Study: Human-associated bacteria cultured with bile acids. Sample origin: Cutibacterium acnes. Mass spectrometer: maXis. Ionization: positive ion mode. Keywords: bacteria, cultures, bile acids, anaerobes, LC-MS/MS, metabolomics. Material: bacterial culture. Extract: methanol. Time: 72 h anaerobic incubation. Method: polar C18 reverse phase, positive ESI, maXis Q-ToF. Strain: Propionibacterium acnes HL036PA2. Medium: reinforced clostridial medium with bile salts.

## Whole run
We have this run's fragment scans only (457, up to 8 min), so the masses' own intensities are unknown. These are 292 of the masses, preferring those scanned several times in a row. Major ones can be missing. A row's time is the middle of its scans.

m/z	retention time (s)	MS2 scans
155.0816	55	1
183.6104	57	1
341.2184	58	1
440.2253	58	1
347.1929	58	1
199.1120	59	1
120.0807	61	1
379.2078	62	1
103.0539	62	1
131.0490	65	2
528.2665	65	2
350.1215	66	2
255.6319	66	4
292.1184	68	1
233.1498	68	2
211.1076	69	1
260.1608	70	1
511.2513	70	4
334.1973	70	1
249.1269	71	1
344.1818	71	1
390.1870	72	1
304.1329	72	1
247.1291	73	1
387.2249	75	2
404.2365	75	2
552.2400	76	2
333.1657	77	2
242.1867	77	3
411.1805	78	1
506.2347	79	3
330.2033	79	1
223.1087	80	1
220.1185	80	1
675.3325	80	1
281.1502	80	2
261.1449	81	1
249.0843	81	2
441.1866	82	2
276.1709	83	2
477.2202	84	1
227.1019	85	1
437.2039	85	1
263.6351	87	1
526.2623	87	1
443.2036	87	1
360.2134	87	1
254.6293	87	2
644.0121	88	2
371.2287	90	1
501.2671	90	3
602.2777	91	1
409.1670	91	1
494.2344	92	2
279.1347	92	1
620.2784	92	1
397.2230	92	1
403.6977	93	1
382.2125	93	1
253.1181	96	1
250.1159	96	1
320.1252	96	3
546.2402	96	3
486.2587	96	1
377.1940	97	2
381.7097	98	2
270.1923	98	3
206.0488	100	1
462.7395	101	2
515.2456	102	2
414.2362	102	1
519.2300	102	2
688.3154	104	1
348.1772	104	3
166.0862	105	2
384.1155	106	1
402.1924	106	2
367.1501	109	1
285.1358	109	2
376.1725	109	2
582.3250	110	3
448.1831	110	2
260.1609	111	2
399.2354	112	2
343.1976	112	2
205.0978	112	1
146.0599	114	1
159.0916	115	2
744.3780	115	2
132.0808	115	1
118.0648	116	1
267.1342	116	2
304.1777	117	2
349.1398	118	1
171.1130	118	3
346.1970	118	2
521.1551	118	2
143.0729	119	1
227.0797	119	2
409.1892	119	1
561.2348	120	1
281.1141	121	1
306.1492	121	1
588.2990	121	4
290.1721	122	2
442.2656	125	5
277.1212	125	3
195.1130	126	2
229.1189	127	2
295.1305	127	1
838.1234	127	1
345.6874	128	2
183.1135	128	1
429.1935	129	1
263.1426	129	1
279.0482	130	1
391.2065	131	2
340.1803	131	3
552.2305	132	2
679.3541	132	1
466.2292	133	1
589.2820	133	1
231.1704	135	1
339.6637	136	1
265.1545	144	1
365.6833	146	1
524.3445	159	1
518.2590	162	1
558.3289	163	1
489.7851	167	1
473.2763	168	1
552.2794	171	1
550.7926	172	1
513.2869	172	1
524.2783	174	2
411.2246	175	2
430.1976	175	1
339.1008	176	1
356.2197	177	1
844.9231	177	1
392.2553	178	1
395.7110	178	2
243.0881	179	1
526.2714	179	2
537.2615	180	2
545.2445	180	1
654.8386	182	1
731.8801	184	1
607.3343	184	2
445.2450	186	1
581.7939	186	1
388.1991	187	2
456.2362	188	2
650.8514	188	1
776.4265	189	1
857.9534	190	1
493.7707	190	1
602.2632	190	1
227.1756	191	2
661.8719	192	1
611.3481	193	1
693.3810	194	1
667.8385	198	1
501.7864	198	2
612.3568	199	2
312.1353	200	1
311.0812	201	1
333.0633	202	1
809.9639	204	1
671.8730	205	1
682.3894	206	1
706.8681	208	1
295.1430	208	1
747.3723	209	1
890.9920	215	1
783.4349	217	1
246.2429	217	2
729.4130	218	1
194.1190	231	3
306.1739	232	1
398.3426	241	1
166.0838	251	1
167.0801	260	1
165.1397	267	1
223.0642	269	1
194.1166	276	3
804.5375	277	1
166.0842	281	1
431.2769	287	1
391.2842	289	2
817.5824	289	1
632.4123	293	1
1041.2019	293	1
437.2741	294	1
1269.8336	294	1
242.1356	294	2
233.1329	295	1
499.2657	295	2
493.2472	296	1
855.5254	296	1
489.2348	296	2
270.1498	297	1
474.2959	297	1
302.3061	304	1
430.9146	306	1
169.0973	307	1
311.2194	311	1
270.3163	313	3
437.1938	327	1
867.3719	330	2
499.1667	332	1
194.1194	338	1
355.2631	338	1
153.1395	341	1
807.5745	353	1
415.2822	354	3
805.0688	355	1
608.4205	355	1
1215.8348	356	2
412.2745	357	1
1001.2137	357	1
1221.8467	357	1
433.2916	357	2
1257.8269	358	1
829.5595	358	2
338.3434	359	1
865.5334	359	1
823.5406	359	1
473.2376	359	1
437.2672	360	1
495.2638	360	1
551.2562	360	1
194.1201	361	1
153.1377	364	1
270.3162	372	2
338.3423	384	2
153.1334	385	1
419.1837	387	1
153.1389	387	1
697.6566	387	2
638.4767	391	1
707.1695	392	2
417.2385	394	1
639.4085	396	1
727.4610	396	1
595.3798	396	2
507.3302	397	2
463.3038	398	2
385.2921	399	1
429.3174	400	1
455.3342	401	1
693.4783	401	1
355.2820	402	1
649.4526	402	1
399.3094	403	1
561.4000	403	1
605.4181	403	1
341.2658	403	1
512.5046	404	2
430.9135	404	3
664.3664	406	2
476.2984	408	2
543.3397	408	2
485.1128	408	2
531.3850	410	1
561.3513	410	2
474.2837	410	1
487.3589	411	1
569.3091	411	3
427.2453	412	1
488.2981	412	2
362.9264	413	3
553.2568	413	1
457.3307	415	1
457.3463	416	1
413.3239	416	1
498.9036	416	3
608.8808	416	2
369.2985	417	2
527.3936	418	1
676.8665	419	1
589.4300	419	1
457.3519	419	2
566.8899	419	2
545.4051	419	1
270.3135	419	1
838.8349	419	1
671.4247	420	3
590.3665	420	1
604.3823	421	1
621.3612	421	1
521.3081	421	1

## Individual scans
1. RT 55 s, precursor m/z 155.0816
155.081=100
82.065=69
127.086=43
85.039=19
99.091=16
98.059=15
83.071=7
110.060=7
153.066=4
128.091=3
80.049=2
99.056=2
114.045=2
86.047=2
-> Likely Cyclo-prolylglycine, O=C1NCC(=O)N2CCCC12 or a close isomer (C7H10N2O2, [M+H]+). Likely class: Carboxylic acids and derivatives.
Fragment ions: 82.065: C5H8N+; 85.039: C3H5N2O+; 98.059: C5H8NO+; 99.091: C5H11N2+; 110.060: C6H8NO+; 127.086: C6H11N2O+; 155.081: C7H11N2O2+ (precursor)

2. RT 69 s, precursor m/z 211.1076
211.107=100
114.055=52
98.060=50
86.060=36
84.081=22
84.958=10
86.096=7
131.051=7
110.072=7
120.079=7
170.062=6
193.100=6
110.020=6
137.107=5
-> Tentatively Cyclic-Pro-hyp, O=C1C2CC(O)CN2C(=O)C2CCCN12 or a related isomer (C10H14N2O3, [M+H]+). Likely class: Carboxylic acids and derivatives.
Fragment ions: 84.081: C5H10N+; 86.060: C4H8NO+; 86.096: C5H12N+; 98.060: C5H8NO+; 114.055: C5H8NO2+; 137.107: C8H13N2+; 211.107: C10H15N2O3+ (precursor)

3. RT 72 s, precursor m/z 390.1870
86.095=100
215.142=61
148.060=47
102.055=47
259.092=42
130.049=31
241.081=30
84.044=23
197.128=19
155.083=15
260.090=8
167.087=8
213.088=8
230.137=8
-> Tentatively Glu-Leu-Glu, CC(C)CC(NC(=O)C(N)CCC(=O)O)C(=O)NC(CCC(=O)O)C(=O)O or a related isomer (C16H27N3O8, [M+H]+). Likely class: Polypeptides.
Fragment ions: 84.044: C4H6NO+; 86.095: C5H12N+; 102.055: C4H8NO2+; 130.049: C5H8NO3+; 148.060: C5H10NO4+; 197.128: C10H17N2O2+; 215.142: C13H17N3+•; 230.137: C11H20NO4+; 241.081: C10H13N2O5+; 259.092: C10H15N2O6+; 260.090: C14H14NO4+

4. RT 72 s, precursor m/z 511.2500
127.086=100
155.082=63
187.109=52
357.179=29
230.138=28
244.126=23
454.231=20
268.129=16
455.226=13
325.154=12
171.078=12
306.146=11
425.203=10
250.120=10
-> Tentatively CC(NC(=O)C1CCCN1C(=O)CNC(=O)C1CC(O)CN1C(=O)C1CCCN1C(=O)CN)C(=O)O or a related isomer (C22H34N6O8, [M+H]+). Likely class: Polypeptides.
Fragment ions: 127.086: C6H11N2O+; 155.082: C7H11N2O2+; 230.138: C11H20NO4+; 244.126: C5H18N5O6+; 268.129: C12H18N3O4+; 306.146: C15H20N3O4+; 325.154: C19H21N2O3+; 425.203: C19H29N4O7+; 454.231: C20H32N5O7+; 455.226: C19H31N6O7+

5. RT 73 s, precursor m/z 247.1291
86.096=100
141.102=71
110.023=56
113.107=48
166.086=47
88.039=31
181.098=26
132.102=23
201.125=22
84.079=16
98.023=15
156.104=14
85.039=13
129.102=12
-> Tentative: aspartylleucine (C10H18N2O5, [M+H]+), OC(=O)C(CC(C)C)NC(=O)C(N)CC(=O)O, or a close isomer. Class: Organic acids and derivatives > Carboxylic acids and derivatives.
Fragment ions: 85.039: C3H5N2O+; 86.096: C5H12N+; 88.039: C3H6NO2+; 98.023: C4H4NO2+; 110.023: C5H4NO2+; 113.107: C6H13N2+; 129.102: C6H13N2O+; 132.102: C6H14NO2+; 141.102: C7H13N2O+; 166.086: C9H12NO2+

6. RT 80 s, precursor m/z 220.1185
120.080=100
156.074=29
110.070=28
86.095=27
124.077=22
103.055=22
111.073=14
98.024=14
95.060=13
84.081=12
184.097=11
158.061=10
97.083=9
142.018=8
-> [M+H]+ of C9H17NO5, probably pantothenic acid, CC(C)(CO)C(O)C(=O)NCCC(=O)O.
Candidates for C9H17NO5 [M+H]+, with the chance of each: pantothenic acid, CC(C)(CO)C(O)C(=O)NCCC(=O)O 0.72; not listed 0.28
Fragment ions: 84.081: C5H10N+; 98.024: C4H4NO2+; 103.055: C8H7+; 120.080: C8H10N+; 184.097: C9H14NO3+

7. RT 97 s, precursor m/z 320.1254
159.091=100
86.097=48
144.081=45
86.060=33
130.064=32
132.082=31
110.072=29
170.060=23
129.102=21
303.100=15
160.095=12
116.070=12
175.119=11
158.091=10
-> Likely Tryptophyl-Aspartate, NC(Cc1c[nH]c2ccccc12)C(=O)NC(CC(=O)O)C(=O)O or a close isomer (C15H17N3O5, [M+H]+). Likely class: Carboxylic acids and derivatives.
Fragment ions: 86.060: C4H8NO+; 86.097: C5H12N+; 110.072: C5H8N3+; 116.070: C5H10NO2+; 129.102: C6H13N2O+; 130.064: C9H8N+; 144.081: C10H10N+; 159.091: C10H11N2+; 170.060: C11H8NO+

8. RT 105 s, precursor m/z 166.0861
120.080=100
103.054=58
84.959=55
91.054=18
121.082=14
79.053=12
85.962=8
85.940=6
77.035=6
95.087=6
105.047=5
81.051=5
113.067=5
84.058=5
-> [M+H]+ of C9H11NO2, probably Phenylalanine, NC(Cc1ccccc1)C(=O)O.
Candidates for C9H11NO2 [M+H]+, with the chance of each: Phenylalanine, NC(Cc1ccccc1)C(=O)O 0.86; not listed 0.14
Fragment ions: 79.053: C6H7+ from *c1ccccc1; 91.054: C7H7+ benzyl/tropylium; 103.054: C8H7+; 120.080: C8H10N+ phenylalanine immonium

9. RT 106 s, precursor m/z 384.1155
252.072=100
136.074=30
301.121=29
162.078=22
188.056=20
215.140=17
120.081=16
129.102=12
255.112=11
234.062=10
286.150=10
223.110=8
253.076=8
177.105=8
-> Tentatively S-N6-succinyladenosine, O=C(O)CC(Nc1ncnc2c1ncn2C1OC(CO)C(O)C1O)C(=O)O (C14H17N5O8, [M+H]+).
Candidates for C14H17N5O8 [M+H]+, with the chance of each: S-N6-succinyladenosine, O=C(O)CC(Nc1ncnc2c1ncn2C1OC(CO)C(O)C1O)C(=O)O 0.66; not listed 0.34
Fragment ions: 120.081: C8H10N+; 129.102: C6H13N2O+; 136.074: C6H8N4+•; 162.078: C7H8N5+; 252.072: C9H10N5O4+; 255.112: C13H13N5O+•

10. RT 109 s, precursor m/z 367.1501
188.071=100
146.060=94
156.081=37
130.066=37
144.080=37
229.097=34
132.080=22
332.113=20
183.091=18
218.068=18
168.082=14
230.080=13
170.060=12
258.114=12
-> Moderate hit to 1-beta-D-Glucopyranosyl-L-tryptophan, C1(O)C(O)C(CO)OC(n2cc(CC(N)C(=O)O)c3ccccc32)C1O; C17H22N2O7 as [M+H]+. The formula is firmer than the structure. (Nucleosides, nucleotides, and analogues / Nucleoside and nucleotide analogues).
Fragment ions: 130.066: C9H8N+; 132.080: C9H10N+; 144.080: C10H10N+; 146.060: C9H8NO+; 156.081: C11H10N+; 170.060: C11H8NO+; 183.091: C12H11N2+; 188.071: C11H10NO2+; 218.068: C11H10N2O3+•; 229.097: C13H13N2O2+; 230.080: C10H14O6+•; 332.113: C17H18NO6+

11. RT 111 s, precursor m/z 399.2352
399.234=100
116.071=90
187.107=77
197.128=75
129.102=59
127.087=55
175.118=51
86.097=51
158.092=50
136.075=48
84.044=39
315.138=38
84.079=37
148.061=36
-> Tentatively Pyroglutamylisoleucylarginine, CCC(C)C(NC(=O)C1CCC(=O)N1)C(=O)NC(CCCN=C(N)N)C(=O)O or a related isomer (C17H30N6O5, [M+H]+). A better scan would help confirm this.
Candidates for C17H30N6O5 [M+H]+, with the chance of each: Pyroglutamylisoleucylarginine, CCC(C)C(NC(=O)C1CCC(=O)N1)C(=O)NC(CCCN=C(N)N)C(=O)O 0.12; CC(C)CC(NC(=O)C1CCC(=O)N1)C(=O)NC(CCCN=C(N)N)C(=O)O 0.05; not listed 0.83
Fragment ions: 84.044: C4H6NO+; 86.097: C5H12N+; 116.071: C5H10NO2+; 127.087: C6H11N2O+; 129.102: C6H13N2O+; 136.075: C8H10NO+; 148.061: C5H10NO4+; 158.092: C6H12N3O2+; 187.107: C8H15N2O3+; 197.128: C10H17N2O2+; 399.234: C17H31N6O5+ (precursor)

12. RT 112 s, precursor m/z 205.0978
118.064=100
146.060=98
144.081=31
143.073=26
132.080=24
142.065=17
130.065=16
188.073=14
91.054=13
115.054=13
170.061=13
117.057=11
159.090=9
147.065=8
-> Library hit: Tryptophan; C11H12N2O2; [M+H]+; NC(Cc1c[nH]c2ccccc12)C(=O)O. Compound class: Organoheterocyclic compounds / Indoles and derivatives.
Fragment ions: 91.054: C7H7+; 115.054: C9H7+; 117.057: C8H7N+•; 118.064: C8H8N+ from *c1c[nH]c2ccccc12; 130.065: C9H8N+ indolylmethyl (quinolinium); 132.080: C9H10N+ from *Cc1c[nH]c2ccccc12; 142.065: C10H8N+; 143.073: C10H9N+•; 144.081: C10H10N+; 146.060: C9H8NO+; 170.061: C11H8NO+

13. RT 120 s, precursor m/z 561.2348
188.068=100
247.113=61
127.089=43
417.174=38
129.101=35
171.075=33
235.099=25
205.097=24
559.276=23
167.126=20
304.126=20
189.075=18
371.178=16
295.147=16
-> Tentatively phosphoramidon, CC(C)CC(NP(=O)(O)OC1OC(C)C(O)C(O)C1O)C(=O)NC(Cc1c[nH]c2ccccc12)C(=O)O or a related isomer (C23H34N3O10P, [M+NH4]+). A better scan would help confirm this.
Candidates for C23H34N3O10P [M+NH4]+, with the chance of each: phosphoramidon, CC(C)CC(NP(=O)(O)OC1OC(C)C(O)C(O)C1O)C(=O)NC(Cc1c[nH]c2ccccc12)C(=O)O 0.30; not listed 0.70
Fragment ions: 188.068: C4H15NO5P+; 205.097: C11H13N2O2+; 247.113: C18H15O+

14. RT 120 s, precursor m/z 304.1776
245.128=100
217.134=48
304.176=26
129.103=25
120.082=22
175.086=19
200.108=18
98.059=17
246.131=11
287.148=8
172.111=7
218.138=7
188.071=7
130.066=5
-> Likely N=C(N)NCCCC1NC(=O)C(Cc2ccccc2)NC1=O or a close isomer (C15H21N5O2, [M+H]+). Likely class: Carboxylic acids and derivatives.
Fragment ions: 98.059: C5H8NO+; 120.082: C8H10N+; 129.103: C6H13N2O+; 130.066: C9H8N+; 175.086: C10H11N2O+; 188.071: C11H10NO2+; 200.108: C13H14NO+; 217.134: C13H17N2O+; 245.128: C14H17N2O2+; 304.176: C15H22N5O2+ (precursor)

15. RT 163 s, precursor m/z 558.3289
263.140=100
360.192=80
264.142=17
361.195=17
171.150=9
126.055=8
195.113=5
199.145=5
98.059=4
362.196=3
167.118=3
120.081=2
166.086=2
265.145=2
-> Likely CC(C)C(N)C(=O)NC(C(=O)N1CCCC1C(=O)N1CCCC1C(=O)NC(Cc1ccccc1)C(=O)O)C(C)C or a close isomer (C29H43N5O6, [M+H]+). Likely class: Polypeptides.
Fragment ions: 126.055: C6H8NO2+; 171.150: C9H19N2O+; 195.113: C10H15N2O2+; 199.145: C10H19N2O2+; 263.140: C14H19N2O3+; 360.192: C19H26N3O4+

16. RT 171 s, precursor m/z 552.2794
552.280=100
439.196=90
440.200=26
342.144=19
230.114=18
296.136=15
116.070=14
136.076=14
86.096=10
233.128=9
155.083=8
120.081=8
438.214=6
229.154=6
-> Tentatively CCC(C)C(NC(=O)C1CCCN1C(=O)C(Cc1ccccc1)NC(=O)C1CCCN1C(=O)CN)C(=O)O or a related isomer (C27H39N5O6, [M+Na]+).
Candidates for C27H39N5O6 [M+Na]+, with the chance of each: CCC(C)C(NC(=O)C1CCCN1C(=O)C(Cc1ccccc1)NC(=O)C1CCCN1C(=O)CN)C(=O)O 0.11; CC(C)CC(NC(=O)C1CCCN1C(=O)C(Cc1ccccc1)NC(=O)C1CCCN1C(=O)CN)C(=O)O 0.05; not listed 0.84
Fragment ions: 86.096: C5H12N+; 116.070: C5H10NO2+; 120.081: C8H10N+; 136.076: C8H10NO+; 229.154: C11H21N2O3+; 233.128: C13H17N2O2+; 552.280: C27H39N5NaO6+ (precursor)

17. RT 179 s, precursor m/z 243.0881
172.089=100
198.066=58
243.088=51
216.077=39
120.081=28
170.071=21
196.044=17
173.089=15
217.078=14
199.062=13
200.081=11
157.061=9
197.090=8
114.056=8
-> Tentatively lumichrome, Cc1cc2nc3[nH]c(=O)[nH]c(=O)c3nc2cc1C (C12H10N4O2, [M+H]+).

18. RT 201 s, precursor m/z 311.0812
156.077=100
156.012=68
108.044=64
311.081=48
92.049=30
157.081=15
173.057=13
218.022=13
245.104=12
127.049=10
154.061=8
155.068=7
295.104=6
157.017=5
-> [M+H]+ of C12H14N4O4S, probably Sulfadimethoxine, COc1cc(NS(=O)(=O)c2ccc(N)cc2)nc(OC)n1. Likely class: Benzene and substituted derivatives.
Candidates for C12H14N4O4S [M+H]+, with the chance of each: Sulfadimethoxine, COc1cc(NS(=O)(=O)c2ccc(N)cc2)nc(OC)n1 0.79; sulphamoprine, COc1cc(OC)nc(NS(=O)(=O)c2ccc(N)cc2)n1 0.09; Sulfadoxine, COc1ncnc(NS(=O)(=O)c2ccc(N)cc2)c1OC 0.05; not listed 0.07
Fragment ions: 92.049: C6H6N+ from *c1ccc(N)cc1; 108.044: C6H6NO+; 154.061: C6H8N3O2+ from *Nc1cc(OC)nc(OC)n1; 156.012: C6H6NO2S+ from *S(=O)(=O)c1ccc(N)cc1; 156.077: C6H10N3O2+ from *Nc1cc(OC)nc(OC)n1; 173.057: C9H7N3O+•; 218.022: C6H8N3O4S+ from *S(=O)(=O)Nc1cc(OC)nc(OC)n1; 245.104: C12H13N4O2+; 311.081: C12H15N4O4S+ (precursor)

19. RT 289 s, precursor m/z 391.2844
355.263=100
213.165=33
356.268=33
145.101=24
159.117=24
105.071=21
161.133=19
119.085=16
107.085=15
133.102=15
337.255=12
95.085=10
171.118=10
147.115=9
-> [M+H-H2O]+ of cholic acid (C24H40O5); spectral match. OC(=O)CCC(C)C1CCC2C3C(O)CC4CC(O)CCC4(C)C3CC(O)C12C The spectrum does not separate it from CC(CCC(=O)O)C1CCC2(O)C3C(O)CC4CC(O)CCC4(C)C3CCC12C. Compound class: Lipids and lipid-like molecules > Steroids and steroid derivatives.
Fragment ions: 95.085: C7H11+; 105.071: C8H9+; 107.085: C8H11+; 119.085: C9H11+; 133.102: C10H13+; 145.101: C11H13+; 159.117: C12H15+; 161.133: C12H17+; 171.118: C13H15+; 213.165: C16H21+; 355.263: C24H35O2+

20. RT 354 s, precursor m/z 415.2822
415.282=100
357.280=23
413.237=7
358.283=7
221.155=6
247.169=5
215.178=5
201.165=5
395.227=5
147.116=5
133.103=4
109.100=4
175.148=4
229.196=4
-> ChenoDeoxyCholic acid, CC(CCC(=O)O)C1CCC2C3C(O)CC4CC(O)CCC4(C)C3CCC12C or a close isomer (C24H40O4, [M+Na]+). Likely class: Steroids and steroid derivatives.
Fragment ions: 147.116: C11H15+; 175.148: C13H19+; 201.165: C15H21+; 229.196: C17H25+; 247.169: C16H23O2+; 357.280: C24H37O2+; 415.282: C24H40NaO4+ (precursor)

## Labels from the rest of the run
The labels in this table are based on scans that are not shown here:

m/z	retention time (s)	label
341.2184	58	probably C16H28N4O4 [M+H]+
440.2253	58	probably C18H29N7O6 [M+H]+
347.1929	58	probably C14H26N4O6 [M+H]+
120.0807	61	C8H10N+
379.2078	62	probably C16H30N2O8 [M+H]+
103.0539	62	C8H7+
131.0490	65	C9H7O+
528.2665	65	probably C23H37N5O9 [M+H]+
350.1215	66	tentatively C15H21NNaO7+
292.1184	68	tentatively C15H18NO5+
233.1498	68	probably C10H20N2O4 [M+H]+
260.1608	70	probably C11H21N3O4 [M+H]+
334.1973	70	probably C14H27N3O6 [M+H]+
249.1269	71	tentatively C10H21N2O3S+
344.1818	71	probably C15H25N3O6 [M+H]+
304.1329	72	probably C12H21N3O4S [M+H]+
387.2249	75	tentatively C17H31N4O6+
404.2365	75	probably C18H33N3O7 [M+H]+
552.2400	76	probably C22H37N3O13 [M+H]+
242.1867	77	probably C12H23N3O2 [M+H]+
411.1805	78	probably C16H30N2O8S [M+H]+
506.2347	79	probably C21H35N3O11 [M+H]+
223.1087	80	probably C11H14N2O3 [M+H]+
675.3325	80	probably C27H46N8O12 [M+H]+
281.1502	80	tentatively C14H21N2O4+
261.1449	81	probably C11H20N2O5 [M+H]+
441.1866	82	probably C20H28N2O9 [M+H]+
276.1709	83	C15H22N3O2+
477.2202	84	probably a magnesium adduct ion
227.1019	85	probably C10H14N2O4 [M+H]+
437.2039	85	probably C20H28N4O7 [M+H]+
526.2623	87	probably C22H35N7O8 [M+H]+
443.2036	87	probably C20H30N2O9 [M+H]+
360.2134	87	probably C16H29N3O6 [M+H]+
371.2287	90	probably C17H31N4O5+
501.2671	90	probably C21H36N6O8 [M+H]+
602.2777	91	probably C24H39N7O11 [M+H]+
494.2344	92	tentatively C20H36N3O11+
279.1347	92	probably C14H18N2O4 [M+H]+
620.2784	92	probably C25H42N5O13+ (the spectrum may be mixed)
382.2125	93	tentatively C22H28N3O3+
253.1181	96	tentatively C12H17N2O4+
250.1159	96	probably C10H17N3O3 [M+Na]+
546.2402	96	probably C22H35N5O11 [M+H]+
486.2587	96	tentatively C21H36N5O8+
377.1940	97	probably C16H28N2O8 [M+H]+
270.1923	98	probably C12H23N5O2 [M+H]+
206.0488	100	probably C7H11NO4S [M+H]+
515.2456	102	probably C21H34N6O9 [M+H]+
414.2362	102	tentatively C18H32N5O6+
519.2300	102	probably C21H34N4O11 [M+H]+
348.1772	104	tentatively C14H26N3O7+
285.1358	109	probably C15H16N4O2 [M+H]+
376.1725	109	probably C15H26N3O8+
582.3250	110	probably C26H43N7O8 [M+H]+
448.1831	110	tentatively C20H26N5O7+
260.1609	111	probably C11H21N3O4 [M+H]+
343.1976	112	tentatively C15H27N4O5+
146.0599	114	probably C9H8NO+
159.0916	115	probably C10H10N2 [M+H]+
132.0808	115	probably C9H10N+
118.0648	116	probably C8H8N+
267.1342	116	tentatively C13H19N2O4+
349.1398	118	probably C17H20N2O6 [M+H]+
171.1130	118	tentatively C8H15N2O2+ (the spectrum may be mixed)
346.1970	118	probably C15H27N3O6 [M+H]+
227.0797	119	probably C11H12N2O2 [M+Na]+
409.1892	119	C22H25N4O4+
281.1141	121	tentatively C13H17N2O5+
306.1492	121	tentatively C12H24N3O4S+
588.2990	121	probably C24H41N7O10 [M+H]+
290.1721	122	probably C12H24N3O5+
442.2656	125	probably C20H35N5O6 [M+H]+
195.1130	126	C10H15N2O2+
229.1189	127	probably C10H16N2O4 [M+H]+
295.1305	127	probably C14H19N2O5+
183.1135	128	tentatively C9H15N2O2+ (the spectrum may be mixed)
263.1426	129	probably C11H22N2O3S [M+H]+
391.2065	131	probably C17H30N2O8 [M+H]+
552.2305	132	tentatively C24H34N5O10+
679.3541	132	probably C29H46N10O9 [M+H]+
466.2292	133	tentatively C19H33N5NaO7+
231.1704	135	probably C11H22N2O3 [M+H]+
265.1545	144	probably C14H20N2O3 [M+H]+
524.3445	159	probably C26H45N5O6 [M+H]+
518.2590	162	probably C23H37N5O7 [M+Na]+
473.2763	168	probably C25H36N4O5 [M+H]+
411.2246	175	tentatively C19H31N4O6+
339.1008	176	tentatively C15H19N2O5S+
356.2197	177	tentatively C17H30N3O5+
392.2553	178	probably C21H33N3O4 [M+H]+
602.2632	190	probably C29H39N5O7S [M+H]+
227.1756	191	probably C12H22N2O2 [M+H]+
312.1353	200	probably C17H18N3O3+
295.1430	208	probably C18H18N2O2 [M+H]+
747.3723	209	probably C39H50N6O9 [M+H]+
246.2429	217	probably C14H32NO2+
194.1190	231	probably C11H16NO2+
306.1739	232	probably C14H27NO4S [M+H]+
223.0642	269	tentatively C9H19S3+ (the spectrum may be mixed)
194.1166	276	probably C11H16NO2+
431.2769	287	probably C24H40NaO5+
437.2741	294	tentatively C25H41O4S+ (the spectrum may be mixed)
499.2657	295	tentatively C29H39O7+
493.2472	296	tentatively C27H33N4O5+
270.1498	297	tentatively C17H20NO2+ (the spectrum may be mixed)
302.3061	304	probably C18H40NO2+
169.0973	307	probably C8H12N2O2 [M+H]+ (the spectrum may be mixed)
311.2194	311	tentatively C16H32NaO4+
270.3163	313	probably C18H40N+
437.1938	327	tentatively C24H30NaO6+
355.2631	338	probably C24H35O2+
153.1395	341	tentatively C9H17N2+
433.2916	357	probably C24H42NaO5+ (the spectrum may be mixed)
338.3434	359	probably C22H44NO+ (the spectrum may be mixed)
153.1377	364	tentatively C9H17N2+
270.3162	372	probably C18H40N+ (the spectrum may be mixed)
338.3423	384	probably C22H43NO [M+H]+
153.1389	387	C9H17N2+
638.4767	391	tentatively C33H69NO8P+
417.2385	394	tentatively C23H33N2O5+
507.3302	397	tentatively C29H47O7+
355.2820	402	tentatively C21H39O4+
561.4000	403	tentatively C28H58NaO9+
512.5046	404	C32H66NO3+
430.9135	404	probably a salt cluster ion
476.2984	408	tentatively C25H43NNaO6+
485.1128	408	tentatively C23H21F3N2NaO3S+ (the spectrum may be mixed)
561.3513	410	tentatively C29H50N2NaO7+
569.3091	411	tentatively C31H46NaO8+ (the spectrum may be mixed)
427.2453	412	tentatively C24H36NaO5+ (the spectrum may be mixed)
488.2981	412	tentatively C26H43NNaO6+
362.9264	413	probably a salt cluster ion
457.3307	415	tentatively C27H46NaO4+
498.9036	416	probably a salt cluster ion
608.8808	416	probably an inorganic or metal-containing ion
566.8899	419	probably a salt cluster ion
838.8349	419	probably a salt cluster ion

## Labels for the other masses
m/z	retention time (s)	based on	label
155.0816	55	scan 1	likely Cyclo-prolylglycine or an isomer, C7H10N2O2 [M+H]+
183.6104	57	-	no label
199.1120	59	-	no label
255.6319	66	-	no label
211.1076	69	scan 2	tentatively Cyclic-Pro-hyp or an isomer, C10H14N2O3 [M+H]+
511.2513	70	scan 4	tentatively CC(NC(=O)C1CCCN1C(=O)CNC(=O)C1CC(O)CN1C(=O)C1CCCN1C(=O)CN)C(=O)O or an isomer, C22H34N6O8 [M+H]+
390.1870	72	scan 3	tentatively Glu-Leu-Glu or an isomer, C16H27N3O8 [M+H]+
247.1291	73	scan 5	tentatively aspartylleucine or an isomer, C10H18N2O5 [M+H]+
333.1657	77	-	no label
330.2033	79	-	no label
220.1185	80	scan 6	likely pantothenic acid, C9H17NO5 [M+H]+
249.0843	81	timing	probably [M+Na]+ of the molecule that gives 227.1019 (C10H14N2O4)
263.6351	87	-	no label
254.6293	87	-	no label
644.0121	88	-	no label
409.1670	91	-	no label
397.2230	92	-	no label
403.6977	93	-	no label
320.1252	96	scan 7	likely Tryptophyl-Aspartate or an isomer, C15H17N3O5 [M+H]+
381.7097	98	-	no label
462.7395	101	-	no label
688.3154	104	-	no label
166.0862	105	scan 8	likely Phenylalanine, C9H11NO2 [M+H]+
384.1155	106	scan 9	tentatively S-N6-succinyladenosine, C14H17N5O8 [M+H]+
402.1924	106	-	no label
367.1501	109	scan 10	tentatively 1-beta-D-Glucopyranosyl-L-tryptophan or an isomer, C17H22N2O7 [M+H]+
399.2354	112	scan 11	tentatively Pyroglutamylisoleucylarginine or an isomer, C17H30N6O5 [M+H]+
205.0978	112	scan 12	putatively Tryptophan, C11H12N2O2 [M+H]+
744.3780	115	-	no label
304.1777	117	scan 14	likely N=C(N)NCCCC1NC(=O)C(Cc2ccccc2)NC1=O or an isomer, C15H21N5O2 [M+H]+
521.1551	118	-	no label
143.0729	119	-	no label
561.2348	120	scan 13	tentatively phosphoramidon or an isomer, C23H34N3O10P [M+NH4]+
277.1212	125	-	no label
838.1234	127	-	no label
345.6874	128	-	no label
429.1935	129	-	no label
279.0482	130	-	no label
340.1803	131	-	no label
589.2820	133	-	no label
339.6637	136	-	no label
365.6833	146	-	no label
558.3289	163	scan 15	likely CC(C)C(N)C(=O)NC(C(=O)N1CCCC1C(=O)N1CCCC1C(=O)NC(Cc1ccccc1)C(=O)O)C(C)C or an isomer, C29H43N5O6 [M+H]+
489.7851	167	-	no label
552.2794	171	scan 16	tentatively CCC(C)C(NC(=O)C1CCCN1C(=O)C(Cc1ccccc1)NC(=O)C1CCCN1C(=O)CN)C(=O)O or an isomer, C27H39N5O6 [M+Na]+
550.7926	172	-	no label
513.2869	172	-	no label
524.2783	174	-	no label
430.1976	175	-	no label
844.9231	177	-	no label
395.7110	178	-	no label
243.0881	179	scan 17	tentatively lumichrome, C12H10N4O2 [M+H]+
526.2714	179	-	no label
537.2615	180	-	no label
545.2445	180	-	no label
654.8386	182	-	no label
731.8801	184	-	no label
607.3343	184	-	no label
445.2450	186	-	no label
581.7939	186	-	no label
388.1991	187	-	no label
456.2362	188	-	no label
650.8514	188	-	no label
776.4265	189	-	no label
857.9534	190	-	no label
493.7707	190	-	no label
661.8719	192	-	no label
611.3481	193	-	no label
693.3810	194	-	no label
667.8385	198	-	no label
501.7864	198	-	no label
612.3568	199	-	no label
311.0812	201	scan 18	likely Sulfadimethoxine, C12H14N4O4S [M+H]+, often an added standard
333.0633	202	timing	probably [M+Na]+ of the molecule that gives 311.0812 (likely Sulfadimethoxine), often an added standard
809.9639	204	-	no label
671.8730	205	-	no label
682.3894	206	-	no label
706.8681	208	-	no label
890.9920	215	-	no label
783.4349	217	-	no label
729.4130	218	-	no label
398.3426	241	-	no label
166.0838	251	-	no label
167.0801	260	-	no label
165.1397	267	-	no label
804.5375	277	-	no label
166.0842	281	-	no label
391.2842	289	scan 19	putatively cholic acid or an isomer, C24H40O5 [M+H-H2O]+
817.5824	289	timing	probably [2M+H]+ of the molecule that gives 391.2842 (putatively cholic acid or an isomer)
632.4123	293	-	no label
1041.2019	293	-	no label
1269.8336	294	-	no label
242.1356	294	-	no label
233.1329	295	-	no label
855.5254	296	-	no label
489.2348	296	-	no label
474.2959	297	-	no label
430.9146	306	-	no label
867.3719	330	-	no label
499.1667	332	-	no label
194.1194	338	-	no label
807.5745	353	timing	probably [2M+Na]+ of the molecule that gives 415.2822 (ChenoDeoxyCholic acid or an isomer)
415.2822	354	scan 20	ChenoDeoxyCholic acid or an isomer, C24H40O4 [M+Na]+
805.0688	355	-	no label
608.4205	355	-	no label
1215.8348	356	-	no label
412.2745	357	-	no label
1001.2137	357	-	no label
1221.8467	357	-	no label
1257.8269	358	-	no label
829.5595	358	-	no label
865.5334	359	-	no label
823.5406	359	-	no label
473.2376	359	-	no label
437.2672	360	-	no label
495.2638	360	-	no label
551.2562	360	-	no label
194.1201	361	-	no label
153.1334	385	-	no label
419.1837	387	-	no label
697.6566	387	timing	probably [2M+Na]+ of the molecule that gives 338.3423 (C22H43NO)
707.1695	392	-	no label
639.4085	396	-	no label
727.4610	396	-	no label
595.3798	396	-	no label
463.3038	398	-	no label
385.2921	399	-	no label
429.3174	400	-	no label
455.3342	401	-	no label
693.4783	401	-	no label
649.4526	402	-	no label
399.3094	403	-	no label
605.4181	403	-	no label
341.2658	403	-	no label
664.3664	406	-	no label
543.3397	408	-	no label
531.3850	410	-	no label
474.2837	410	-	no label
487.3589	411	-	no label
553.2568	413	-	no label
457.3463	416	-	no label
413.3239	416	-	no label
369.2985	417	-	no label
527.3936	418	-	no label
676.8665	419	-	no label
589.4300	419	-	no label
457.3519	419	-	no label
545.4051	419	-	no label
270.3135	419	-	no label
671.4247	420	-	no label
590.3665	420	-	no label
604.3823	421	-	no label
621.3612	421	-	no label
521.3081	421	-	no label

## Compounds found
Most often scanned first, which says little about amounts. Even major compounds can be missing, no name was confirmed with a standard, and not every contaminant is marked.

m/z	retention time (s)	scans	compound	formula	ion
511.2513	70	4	tentatively CC(NC(=O)C1CCCN1C(=O)CNC(=O)C1CC(O)CN1C(=O)C1CCCN1C(=O)CN)C(=O)O or an isomer	C22H34N6O8	[M+H]+
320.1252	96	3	likely Tryptophyl-Aspartate or an isomer	C15H17N3O5	[M+H]+
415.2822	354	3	ChenoDeoxyCholic acid or an isomer	C24H40O4	[M+Na]+
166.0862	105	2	likely Phenylalanine	C9H11NO2	[M+H]+
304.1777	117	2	likely N=C(N)NCCCC1NC(=O)C(Cc2ccccc2)NC1=O or an isomer	C15H21N5O2	[M+H]+
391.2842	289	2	putatively cholic acid or an isomer	C24H40O5	[M+H-H2O]+
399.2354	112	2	tentatively Pyroglutamylisoleucylarginine or an isomer	C17H30N6O5	[M+H]+
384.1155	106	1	tentatively S-N6-succinyladenosine	C14H17N5O8	[M+H]+
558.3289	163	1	likely CC(C)C(N)C(=O)NC(C(=O)N1CCCC1C(=O)N1CCCC1C(=O)NC(Cc1ccccc1)C(=O)O)C(C)C or an isomer	C29H43N5O6	[M+H]+
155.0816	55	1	likely Cyclo-prolylglycine or an isomer	C7H10N2O2	[M+H]+
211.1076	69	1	tentatively Cyclic-Pro-hyp or an isomer	C10H14N2O3	[M+H]+
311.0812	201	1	likely Sulfadimethoxine, often an added standard	C12H14N4O4S	[M+H]+
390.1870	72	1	tentatively Glu-Leu-Glu or an isomer	C16H27N3O8	[M+H]+
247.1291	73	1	tentatively aspartylleucine or an isomer	C10H18N2O5	[M+H]+
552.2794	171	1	tentatively CCC(C)C(NC(=O)C1CCCN1C(=O)C(Cc1ccccc1)NC(=O)C1CCCN1C(=O)CN)C(=O)O or an isomer	C27H39N5O6	[M+Na]+
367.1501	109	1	tentatively 1-beta-D-Glucopyranosyl-L-tryptophan or an isomer	C17H22N2O7	[M+H]+
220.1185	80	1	likely pantothenic acid	C9H17NO5	[M+H]+
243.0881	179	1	tentatively lumichrome	C12H10N4O2	[M+H]+
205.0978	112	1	putatively Tryptophan	C11H12N2O2	[M+H]+
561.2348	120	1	tentatively phosphoramidon or an isomer	C23H34N3O10P	[M+NH4]+